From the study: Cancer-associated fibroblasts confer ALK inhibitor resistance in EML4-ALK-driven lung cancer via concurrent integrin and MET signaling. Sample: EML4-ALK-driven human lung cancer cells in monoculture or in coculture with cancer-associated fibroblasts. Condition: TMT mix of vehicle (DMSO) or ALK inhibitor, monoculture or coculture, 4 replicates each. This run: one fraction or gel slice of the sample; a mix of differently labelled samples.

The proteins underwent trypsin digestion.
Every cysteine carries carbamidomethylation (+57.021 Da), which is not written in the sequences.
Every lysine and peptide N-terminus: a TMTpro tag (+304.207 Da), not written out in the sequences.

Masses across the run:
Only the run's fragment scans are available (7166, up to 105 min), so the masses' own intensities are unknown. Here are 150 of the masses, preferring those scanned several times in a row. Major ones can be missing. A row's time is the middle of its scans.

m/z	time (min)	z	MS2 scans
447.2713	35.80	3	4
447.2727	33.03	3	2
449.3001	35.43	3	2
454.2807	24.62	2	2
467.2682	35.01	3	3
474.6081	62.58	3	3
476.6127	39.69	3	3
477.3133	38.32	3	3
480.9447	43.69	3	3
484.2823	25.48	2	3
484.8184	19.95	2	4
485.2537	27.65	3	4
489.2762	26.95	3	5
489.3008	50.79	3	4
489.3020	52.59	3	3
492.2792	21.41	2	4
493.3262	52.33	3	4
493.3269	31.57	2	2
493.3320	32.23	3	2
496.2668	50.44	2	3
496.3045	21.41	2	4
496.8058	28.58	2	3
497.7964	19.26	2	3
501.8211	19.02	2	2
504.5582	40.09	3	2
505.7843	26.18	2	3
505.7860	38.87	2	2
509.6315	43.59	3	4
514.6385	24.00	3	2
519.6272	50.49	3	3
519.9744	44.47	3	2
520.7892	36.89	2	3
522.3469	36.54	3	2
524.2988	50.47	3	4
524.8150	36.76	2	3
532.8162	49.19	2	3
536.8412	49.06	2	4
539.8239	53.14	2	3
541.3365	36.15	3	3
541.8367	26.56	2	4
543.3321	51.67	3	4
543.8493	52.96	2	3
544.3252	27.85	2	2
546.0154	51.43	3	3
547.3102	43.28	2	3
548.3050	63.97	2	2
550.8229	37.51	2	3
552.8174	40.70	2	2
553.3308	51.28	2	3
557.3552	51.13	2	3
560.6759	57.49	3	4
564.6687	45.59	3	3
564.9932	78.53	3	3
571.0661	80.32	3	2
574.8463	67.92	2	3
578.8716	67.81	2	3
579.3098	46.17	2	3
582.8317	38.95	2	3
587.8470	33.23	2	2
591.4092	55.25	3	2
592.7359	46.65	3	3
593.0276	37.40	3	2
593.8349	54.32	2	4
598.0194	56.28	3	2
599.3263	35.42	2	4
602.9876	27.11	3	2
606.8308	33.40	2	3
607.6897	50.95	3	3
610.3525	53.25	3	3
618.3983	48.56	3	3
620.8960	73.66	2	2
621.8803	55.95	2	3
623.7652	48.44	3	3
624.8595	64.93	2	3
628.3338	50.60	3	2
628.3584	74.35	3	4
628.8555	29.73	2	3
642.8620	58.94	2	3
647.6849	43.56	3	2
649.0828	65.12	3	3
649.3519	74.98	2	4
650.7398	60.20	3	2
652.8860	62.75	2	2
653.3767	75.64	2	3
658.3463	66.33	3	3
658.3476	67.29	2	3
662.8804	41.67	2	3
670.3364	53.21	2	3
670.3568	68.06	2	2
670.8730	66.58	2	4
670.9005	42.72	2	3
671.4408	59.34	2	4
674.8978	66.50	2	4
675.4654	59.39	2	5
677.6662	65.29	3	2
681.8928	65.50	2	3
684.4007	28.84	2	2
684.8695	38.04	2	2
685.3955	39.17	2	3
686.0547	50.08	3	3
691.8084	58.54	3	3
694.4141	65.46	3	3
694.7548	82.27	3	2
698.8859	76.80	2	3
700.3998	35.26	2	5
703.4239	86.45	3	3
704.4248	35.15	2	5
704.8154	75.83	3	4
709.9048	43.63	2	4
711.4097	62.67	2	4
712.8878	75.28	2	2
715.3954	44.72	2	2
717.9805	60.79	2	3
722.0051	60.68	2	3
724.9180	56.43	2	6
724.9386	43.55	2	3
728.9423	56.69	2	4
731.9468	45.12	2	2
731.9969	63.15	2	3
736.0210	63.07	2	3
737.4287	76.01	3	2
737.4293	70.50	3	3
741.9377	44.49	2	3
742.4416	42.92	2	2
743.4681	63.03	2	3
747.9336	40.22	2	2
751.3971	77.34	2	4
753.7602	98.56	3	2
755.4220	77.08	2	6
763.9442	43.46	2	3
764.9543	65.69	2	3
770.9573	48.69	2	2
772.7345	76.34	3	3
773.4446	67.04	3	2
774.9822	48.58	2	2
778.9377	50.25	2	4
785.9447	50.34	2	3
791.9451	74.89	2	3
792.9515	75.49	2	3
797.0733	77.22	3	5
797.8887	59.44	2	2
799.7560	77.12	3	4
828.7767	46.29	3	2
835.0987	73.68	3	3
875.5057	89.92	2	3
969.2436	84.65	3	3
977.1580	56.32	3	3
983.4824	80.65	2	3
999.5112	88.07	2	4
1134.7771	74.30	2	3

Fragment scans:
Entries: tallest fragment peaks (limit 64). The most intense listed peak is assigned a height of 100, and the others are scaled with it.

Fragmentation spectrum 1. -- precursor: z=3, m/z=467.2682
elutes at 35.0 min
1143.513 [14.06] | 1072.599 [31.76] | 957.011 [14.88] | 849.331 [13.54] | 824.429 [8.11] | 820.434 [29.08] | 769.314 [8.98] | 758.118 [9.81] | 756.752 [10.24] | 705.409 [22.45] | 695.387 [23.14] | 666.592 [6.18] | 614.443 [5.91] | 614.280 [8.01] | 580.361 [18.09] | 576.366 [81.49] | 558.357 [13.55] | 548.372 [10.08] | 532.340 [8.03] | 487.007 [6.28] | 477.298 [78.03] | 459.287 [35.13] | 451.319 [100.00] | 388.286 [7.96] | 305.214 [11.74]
Annotated peaks: intact tag at 305.214; y1 at 451.319; b2-H2O at 459.287; b2 at 477.298; a3 at 548.372; b3-H2O at 558.357; b3 at 576.366; y2 at 580.361; y3 at 695.387; b4 at 705.409; b5 at 820.434; y4 at 824.429
Possible sequences:
  ATVEDEK (secure)
From: Heat shock cognate 71 kDa protein (HSPA8, P11142)

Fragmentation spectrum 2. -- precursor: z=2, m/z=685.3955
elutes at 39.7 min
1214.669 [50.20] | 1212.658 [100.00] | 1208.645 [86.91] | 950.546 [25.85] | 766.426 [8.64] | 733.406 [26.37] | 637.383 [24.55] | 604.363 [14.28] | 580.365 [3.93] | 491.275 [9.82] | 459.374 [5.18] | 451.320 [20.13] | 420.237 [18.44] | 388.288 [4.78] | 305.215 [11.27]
Annotated peaks: intact tag at 305.215; b1 at 420.237; y1 at 451.320; b2 at 491.275; y2 at 580.365; b3 at 604.363; y3 at 637.383; b4 at 733.406; y4 at 766.426; y6 at 950.546
Possible sequences:
  DALEGEK (secure)
From: Structural maintenance of chromosomes protein 4 (SMC4, Q9NTJ3)

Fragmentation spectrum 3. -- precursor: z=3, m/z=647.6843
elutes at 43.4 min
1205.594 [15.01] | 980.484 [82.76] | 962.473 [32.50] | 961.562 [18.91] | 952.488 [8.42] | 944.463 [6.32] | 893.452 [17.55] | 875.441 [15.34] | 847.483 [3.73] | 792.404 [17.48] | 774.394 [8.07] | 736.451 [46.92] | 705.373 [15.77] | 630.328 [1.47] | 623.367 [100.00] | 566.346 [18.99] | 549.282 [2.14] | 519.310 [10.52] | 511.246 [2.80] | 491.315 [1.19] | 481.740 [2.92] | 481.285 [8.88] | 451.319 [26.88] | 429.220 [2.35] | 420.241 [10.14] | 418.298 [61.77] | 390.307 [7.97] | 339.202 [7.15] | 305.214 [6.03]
Annotated peaks: intact tag at 305.214; int(PQI) at 339.202; b1 at 420.241; y1 at 451.319; y6²⁺ at 481.285; a2 at 491.315; b2 at 519.310; y2 at 566.346; y3 at 623.367; b4 at 705.373; y4 at 736.451; b5-H2O at 774.394; b5 at 792.404; y5-NH3 at 847.483; b6-H2O at 875.441; b6 at 893.452; a7 at 952.488; y6 at 961.562; b7-H2O at 962.473; b7 at 980.484; b9 at 1205.594
Possible sequences:
  DVEGSTSPQIGDK (secure)
From: Cold shock domain-containing protein E1 (CSDE1, O75534)

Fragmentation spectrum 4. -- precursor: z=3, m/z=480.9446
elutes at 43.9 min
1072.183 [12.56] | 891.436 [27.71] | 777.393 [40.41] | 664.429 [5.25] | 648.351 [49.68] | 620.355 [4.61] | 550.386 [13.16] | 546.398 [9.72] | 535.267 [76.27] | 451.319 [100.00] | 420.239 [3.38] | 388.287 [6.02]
Annotated peaks: b1 at 420.239; y1 at 451.319; b2 at 535.267; y2 at 550.386; a3 at 620.355; b3 at 648.351; y3 at 664.429; b4 at 777.393; b5 at 891.436
Possible sequences:
  DDLENVK (secure)
From: Integrin beta-1 (ITGB1, P05556)

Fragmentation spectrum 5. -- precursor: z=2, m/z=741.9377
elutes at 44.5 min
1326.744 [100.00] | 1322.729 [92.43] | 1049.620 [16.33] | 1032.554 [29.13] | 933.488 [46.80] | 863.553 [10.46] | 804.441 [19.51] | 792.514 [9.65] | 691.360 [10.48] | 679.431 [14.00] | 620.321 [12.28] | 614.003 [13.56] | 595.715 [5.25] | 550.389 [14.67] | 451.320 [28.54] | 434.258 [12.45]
Annotated peaks: b1 at 434.258; y1 at 451.320; y2 at 550.389; b3 at 620.321; y3 at 679.431; b4 at 691.360; y4 at 792.514; b5 at 804.441; y5 at 863.553; b6 at 933.488; b7 at 1032.554; y7 at 1049.620
Possible sequences:
  EGEALEVK (secure)
From: Mitochondrial import receptor subunit TOM70 (TOMM70, O94826)

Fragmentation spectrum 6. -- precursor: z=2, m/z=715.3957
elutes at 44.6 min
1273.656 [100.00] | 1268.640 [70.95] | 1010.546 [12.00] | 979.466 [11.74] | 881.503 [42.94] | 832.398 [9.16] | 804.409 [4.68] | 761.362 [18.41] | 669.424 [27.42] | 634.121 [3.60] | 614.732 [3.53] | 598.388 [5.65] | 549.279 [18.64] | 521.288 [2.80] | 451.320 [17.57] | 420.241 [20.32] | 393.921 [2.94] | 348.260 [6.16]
Annotated peaks: b1 at 420.241; y1 at 451.320; a2 at 521.288; b2 at 549.279; y2 at 598.388; y3 at 669.424; b4 at 761.362; a5 at 804.409; b5 at 832.398; y5 at 881.503; b6 at 979.466; y6 at 1010.546
Possible sequences:
  DEPDAFK (secure)
From: Prolyl 4-hydroxylase subunit alpha-1 (P4HA1, P13674)

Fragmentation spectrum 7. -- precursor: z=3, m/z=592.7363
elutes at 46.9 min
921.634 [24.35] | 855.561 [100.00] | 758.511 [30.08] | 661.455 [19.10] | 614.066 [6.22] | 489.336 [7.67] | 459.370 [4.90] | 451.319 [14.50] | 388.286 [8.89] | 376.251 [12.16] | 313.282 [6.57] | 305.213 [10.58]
Annotated peaks: intact tag at 305.213; b1 at 376.251; y1 at 451.319; b2 at 489.336; y3 at 661.455; y4 at 758.511; y5 at 855.561; b3 at 921.634
Possible sequences:
  ALKPPPIK (secure)
From: X-ray repair cross-complementing protein 6 (XRCC6, P12956)

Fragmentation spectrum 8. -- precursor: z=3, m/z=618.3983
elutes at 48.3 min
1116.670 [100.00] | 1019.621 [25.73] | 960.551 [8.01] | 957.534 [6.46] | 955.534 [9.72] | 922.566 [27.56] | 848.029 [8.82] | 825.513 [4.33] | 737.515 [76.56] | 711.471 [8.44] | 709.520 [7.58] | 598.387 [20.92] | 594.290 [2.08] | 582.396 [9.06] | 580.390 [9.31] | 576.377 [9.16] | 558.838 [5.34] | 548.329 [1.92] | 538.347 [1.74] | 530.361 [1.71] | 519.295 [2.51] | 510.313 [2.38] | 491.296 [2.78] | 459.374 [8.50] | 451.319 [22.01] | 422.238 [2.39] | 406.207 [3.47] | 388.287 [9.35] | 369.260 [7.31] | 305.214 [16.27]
Annotated peaks: intact tag at 305.214; b1²⁺ at 369.260; int(PPPN) at 406.207; int(PPNL) at 422.238; y1 at 451.319; y6²⁺ at 510.313; int(PPPNL) at 519.295; y7²⁺ at 558.838; y2 at 598.387; a1 at 709.520; y3 at 711.471; b1 at 737.515; y4 at 825.513; y5 at 922.566; y6 at 1019.621; y7 at 1116.670
Possible sequences:
  KPPPNLFK (secure)
From: Calpain-2 catalytic subunit (CAPN2, P17655)

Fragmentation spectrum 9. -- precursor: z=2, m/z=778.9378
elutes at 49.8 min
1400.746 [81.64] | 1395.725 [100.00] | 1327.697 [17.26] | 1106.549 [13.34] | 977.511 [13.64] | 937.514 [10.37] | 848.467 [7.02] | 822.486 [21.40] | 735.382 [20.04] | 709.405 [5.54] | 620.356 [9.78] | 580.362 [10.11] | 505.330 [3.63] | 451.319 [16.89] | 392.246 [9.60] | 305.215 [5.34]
Annotated peaks: intact tag at 305.215; b1 at 392.246; y1 at 451.319; b2 at 505.330; y2 at 580.362; b3 at 620.356; y3 at 709.405; b4 at 735.382; y4 at 822.486; b5 at 848.467; y5 at 937.514; b6 at 977.511; b7 at 1106.549
Possible sequences:
  SIDDLEEK (secure)
From: a variant or close relative of Tropomyosin beta chain (TPM2, P07951)

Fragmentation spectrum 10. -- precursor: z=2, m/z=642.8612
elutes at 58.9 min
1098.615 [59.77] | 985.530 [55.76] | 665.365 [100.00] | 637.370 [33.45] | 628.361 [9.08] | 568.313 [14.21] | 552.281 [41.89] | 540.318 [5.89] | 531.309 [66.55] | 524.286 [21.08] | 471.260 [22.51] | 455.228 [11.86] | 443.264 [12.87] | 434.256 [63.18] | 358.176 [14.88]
Annotated peaks: int(PPY) at 358.176; b1 at 434.256; int(PPPY) at 455.228; int(PPYL) at 471.260; b2 at 531.309; int(PPPPY) at 552.281; int(PPPYL) at 568.313; b3 at 628.361; int(PPPPYL) at 665.365; b6 at 985.530; b7 at 1098.615
Possible sequences:
  EPPPPYLPA (secure)
From: Lysosomal-associated transmembrane protein 4A (LAPTM4A, Q15012)

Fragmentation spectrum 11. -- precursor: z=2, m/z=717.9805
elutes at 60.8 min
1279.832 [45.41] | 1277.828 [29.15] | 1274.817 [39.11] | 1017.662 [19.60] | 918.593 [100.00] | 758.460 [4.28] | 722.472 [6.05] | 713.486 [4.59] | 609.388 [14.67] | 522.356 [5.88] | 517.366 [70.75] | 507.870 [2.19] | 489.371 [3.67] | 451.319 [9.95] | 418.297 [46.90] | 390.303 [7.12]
Annotated peaks: a1 at 390.303; b1 at 418.297; y1 at 451.319; a2 at 489.371; b2 at 517.366; y2 at 522.356; y3 at 609.388; b4 at 713.486; y4 at 722.472; y6 at 918.593; y7 at 1017.662
Possible sequences:
  LVPVLSAK (secure)
From: Transaldolase (TALDO1, P37837)

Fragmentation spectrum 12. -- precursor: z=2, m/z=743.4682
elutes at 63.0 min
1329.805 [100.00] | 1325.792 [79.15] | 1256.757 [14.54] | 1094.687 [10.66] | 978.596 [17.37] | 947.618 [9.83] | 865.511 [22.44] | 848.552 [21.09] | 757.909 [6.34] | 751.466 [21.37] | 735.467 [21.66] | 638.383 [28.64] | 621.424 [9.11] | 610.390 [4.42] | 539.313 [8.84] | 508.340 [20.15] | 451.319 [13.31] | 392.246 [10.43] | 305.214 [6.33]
Annotated peaks: intact tag at 305.214; b1 at 392.246; y1 at 451.319; y2 at 508.340; b2 at 539.313; a3 at 610.390; y3 at 621.424; b3 at 638.383; y4 at 735.467; b4 at 751.466; y5 at 848.552; b5 at 865.511; y6 at 947.618; b6 at 978.596; y7 at 1094.687
Possible sequences:
  SFVLNLGK (secure)
From: Galectin-1 (LGALS1, P09382)

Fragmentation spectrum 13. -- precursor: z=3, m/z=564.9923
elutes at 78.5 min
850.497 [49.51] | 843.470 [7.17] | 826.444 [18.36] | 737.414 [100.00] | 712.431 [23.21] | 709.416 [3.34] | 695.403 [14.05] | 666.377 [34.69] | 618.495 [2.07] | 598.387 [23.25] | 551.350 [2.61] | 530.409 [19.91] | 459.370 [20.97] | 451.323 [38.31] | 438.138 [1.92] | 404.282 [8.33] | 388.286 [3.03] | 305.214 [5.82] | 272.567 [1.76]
Annotated peaks: intact tag at 305.214; b1 at 404.282; y1 at 451.323; b2 at 551.350; y2 at 598.387; b3 at 666.377; y3-NH3 at 695.403; a4 at 709.416; y3 at 712.431; b4 at 737.414; y4-NH3 at 826.444; y4 at 843.470; b5 at 850.497
Possible sequences:
  VFDAIMNFK (secure)
From: Elongation factor 2 (EEF2, P13639)

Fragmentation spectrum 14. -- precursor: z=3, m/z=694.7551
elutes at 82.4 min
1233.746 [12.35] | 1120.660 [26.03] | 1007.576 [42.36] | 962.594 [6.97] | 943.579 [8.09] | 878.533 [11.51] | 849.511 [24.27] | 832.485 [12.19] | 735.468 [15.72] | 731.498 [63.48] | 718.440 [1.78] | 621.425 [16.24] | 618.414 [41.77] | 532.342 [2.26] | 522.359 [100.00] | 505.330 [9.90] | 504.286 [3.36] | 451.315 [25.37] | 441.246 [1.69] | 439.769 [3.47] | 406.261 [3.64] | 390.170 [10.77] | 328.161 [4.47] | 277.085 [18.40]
Annotated peaks: int(M[Oxidation]E) at 277.085; int(NNV) at 328.161; int(IM[Oxidation]E) at 390.170; b1 at 406.261; int(INNV) at 441.246; y1 at 451.315; b2 at 505.330; y2 at 522.359; b3 at 618.414; y3 at 621.425; y4-NH3 at 718.440; b4 at 731.498; y4 at 735.468; y5-NH3 at 832.485; y5 at 849.511; b5 at 878.533; b6-CH4SO at 943.579; y6 at 962.594; b6 at 1007.576; b7 at 1120.660; b8 at 1233.746
Possible sequences:
  TVLIM[Oxidation]ELINNVAK (secure)
From: ATP synthase F(1) complex subunit beta, mitochondrial (ATP5F1B, P06576)

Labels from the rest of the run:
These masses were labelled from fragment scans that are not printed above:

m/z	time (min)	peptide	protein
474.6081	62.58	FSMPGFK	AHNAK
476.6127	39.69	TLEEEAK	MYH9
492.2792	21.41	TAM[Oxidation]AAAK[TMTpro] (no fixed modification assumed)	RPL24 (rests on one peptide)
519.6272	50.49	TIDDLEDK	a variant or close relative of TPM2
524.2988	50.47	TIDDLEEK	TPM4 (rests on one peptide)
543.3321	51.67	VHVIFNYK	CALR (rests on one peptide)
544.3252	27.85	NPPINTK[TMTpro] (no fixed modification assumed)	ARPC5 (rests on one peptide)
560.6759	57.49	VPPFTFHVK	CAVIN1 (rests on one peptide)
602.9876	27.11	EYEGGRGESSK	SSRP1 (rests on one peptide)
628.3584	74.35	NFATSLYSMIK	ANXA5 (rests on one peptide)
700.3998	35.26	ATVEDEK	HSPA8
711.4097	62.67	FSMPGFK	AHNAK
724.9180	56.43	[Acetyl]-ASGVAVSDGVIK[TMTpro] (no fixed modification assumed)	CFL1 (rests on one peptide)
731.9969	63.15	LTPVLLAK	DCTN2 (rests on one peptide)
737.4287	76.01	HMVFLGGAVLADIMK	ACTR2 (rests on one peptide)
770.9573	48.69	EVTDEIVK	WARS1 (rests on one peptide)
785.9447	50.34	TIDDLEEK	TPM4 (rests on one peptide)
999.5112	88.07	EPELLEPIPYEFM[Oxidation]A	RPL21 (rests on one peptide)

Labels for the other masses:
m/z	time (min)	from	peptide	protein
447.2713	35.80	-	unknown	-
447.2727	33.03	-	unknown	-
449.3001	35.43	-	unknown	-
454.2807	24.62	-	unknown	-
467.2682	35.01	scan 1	ATVEDEK	HSPA8
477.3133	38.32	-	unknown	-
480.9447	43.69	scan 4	DDLENVK	ITGB1
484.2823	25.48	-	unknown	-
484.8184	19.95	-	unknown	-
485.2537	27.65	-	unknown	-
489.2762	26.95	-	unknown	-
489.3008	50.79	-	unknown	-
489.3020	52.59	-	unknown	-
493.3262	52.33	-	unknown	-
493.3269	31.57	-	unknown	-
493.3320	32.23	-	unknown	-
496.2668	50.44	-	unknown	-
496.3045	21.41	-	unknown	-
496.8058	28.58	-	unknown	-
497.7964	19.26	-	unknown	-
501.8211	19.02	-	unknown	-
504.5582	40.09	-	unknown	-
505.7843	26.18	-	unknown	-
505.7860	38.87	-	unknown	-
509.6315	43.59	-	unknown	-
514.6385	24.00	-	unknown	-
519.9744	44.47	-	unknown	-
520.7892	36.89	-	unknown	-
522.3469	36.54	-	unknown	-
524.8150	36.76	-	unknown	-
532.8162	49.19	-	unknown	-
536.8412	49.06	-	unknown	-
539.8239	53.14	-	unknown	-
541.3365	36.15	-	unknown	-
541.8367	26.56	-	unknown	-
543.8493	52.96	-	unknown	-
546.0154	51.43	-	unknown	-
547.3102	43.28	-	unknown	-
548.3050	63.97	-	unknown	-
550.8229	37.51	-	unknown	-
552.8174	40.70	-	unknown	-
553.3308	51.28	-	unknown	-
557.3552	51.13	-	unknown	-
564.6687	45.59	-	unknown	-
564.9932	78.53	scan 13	VFDAIMNFK	EEF2
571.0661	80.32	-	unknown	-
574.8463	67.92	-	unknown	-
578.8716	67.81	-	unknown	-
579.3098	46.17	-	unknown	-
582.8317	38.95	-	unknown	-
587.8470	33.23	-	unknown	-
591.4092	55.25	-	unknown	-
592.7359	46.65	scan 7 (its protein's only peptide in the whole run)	ALKPPPIK	XRCC6 (rests on one peptide)
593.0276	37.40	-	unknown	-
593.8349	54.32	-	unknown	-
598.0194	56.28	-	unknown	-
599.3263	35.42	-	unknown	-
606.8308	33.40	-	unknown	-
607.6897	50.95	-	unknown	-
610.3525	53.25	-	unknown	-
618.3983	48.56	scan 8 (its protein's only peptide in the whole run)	KPPPNLFK	CAPN2 (rests on one peptide)
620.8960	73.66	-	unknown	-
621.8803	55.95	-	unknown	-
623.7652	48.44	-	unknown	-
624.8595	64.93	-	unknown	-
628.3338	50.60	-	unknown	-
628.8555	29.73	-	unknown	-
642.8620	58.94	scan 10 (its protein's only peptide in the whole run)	EPPPPYLPA	LAPTM4A (rests on one peptide)
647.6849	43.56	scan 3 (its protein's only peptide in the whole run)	DVEGSTSPQIGDK	CSDE1 (rests on one peptide)
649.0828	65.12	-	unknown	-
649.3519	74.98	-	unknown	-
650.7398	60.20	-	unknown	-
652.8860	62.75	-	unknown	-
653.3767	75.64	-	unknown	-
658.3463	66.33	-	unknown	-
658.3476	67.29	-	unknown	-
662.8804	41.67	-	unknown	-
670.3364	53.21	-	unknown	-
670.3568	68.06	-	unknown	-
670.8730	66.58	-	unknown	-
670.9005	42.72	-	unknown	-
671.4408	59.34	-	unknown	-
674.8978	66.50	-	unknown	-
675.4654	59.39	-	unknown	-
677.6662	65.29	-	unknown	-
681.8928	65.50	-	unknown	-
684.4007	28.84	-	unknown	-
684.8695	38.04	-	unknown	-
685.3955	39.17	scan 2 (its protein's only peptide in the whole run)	DALEGEK	SMC4 (rests on one peptide)
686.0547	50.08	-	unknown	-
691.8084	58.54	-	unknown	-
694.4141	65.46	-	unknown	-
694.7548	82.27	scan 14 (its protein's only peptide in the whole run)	TVLIM[Oxidation]ELINNVAK	ATP5F1B (rests on one peptide)
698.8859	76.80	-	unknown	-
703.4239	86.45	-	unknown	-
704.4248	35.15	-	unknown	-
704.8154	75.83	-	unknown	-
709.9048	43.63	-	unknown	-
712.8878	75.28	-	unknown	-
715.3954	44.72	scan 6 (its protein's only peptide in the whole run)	DEPDAFK	P4HA1 (rests on one peptide)
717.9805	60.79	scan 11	LVPVLSAK	TALDO1
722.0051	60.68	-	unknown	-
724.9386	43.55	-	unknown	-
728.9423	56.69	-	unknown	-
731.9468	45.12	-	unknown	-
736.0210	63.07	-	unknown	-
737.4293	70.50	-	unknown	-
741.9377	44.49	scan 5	EGEALEVK	TOMM70
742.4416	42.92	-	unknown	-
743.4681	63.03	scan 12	SFVLNLGK	LGALS1
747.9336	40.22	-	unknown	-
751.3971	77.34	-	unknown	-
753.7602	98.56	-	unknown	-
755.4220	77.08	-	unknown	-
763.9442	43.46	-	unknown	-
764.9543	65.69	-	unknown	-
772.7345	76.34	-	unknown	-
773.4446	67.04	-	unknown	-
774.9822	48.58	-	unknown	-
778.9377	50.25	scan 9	SIDDLEEK	a variant or close relative of TPM2
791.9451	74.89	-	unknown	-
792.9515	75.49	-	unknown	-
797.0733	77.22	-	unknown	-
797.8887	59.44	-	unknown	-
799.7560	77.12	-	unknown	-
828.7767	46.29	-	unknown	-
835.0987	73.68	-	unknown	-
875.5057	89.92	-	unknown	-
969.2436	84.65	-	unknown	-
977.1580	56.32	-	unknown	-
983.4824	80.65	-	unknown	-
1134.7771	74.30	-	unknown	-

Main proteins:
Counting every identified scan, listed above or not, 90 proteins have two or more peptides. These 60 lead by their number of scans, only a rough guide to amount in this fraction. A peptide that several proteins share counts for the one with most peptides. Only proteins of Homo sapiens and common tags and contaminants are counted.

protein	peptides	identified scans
Neuroblast differentiation-associated protein AHNAK (AHNAK, Q09666)	6	17
Tropomyosin beta chain (TPM2, P07951)	5	11
Myosin-9 (MYH9, P35579)	6	9
Caldesmon (CALD1, Q05682)	4	9
Heat shock cognate 71 kDa protein (HSPA8, P11142)	2	9
Galectin-1 (LGALS1, P09382)	2	9
A-kinase anchor protein 12 (AKAP12, Q02952)	5	7
Vinculin (VCL, P18206)	4	7
Transaldolase (TALDO1, P37837)	2	6
Mitochondrial import receptor subunit TOM70 (TOMM70, O94826)	2	6
Elongation factor 2 (EEF2, P13639)	2	6
E3 SUMO-protein ligase RanBP2 (RANBP2, P49792)	4	5
Plectin (PLEC, Q15149)	3	5
Eukaryotic translation initiation factor 4 gamma 1 (EIF4G1, Q04637)	3	5
Integrin beta-1 (ITGB1, P05556)	3	5
DNA damage-binding protein 1 (DDB1, Q16531)	2	5
Importin-5 (IPO5, O00410)	2	5
Calpastatin (CAST, P20810)	2	5
Myoferlin (MYOF, Q9NZM1)	2	5
GTP-binding nuclear protein Ran (RAN, P62826)	2	5
Dolichyl-diphosphooligosaccharide--protein glycosyltransferase subunit 1 (RPN1, P04843)	2	5
Microtubule-associated protein 4 (MAP4, P27816)	3	4
Tubulin beta chain (TUBB, P07437)	2	4
AP-2 complex subunit beta (AP2B1, P63010)	2	4
Importin-7 (IPO7, O95373)	2	4
5'-nucleotidase (NT5E, P21589)	2	4
Glutaredoxin-3 (GLRX3, O76003)	2	4
Keratin, type II cytoskeletal 8 (KRT8, P05787) (or a close relative)	2	4
Kinesin-1 heavy chain (KIF5B, P33176)	3	3
DNA-dependent protein kinase catalytic subunit (PRKDC, P78527)	3	3
mRNA cap guanine-N(7) methyltransferase (RNMT, O43148)	2	3
Phosphoglycerate kinase 1 (PGK1, P00558)	2	3
Ankycorbin (RAI14, Q9P0K7)	2	3
S-formylglutathione hydrolase (ESD, P10768)	2	3
Unconventional myosin-VI (MYO6, Q9UM54)	2	3
Cartilage-associated protein (CRTAP, O75718)	2	3
DnaJ homolog subfamily B member 11 (DNAJB11, Q9UBS4)	2	3
Zinc finger CCCH domain-containing protein 15 (ZC3H15, Q8WU90)	2	3
Golgi-associated PDZ and coiled-coil motif-containing protein (GOPC, Q9HD26)	2	3
Microtubule-associated protein 1A (MAP1A, P78559)	2	3
Moesin (MSN, P26038)	2	3
X-ray repair cross-complementing protein 5 (XRCC5, P13010)	2	3
Fatty acid synthase (FASN, P49327)	2	3
Thimet oligopeptidase (THOP1, P52888)	2	3
Ezrin (EZR, P15311)	2	3
Sterol carrier protein 2 (SCP2, P22307)	2	3
Aldehyde dehydrogenase, mitochondrial (ALDH2, P05091)	2	3
Alpha-soluble NSF attachment protein (NAPA, P54920)	2	3
DnaJ homolog subfamily C member 13 (DNAJC13, O75165)	2	2
Protein disulfide-isomerase TMX3 (TMX3, Q96JJ7)	2	2
Hydroxyacyl-coenzyme A dehydrogenase, mitochondrial (HADH, Q16836)	2	2
Myristoylated alanine-rich C-kinase substrate (MARCKS, P29966)	2	2
Vacuolar protein sorting-associated protein 35 (VPS35, Q96QK1)	2	2
Cytoplasmic dynein 1 heavy chain 1 (DYNC1H1, Q14204)	2	2
Golgin subfamily A member 4 (GOLGA4, Q13439)	2	2
Nck-associated protein 1 (NCKAP1, Q9Y2A7)	2	2
Protein RRP5 homolog (PDCD11, Q14690)	2	2
Utrophin (UTRN, P46939)	2	2
Acylphosphatase-2 (ACYP2, P14621)	2	2
Laminin subunit beta-1 (LAMB1, P07942)	2	2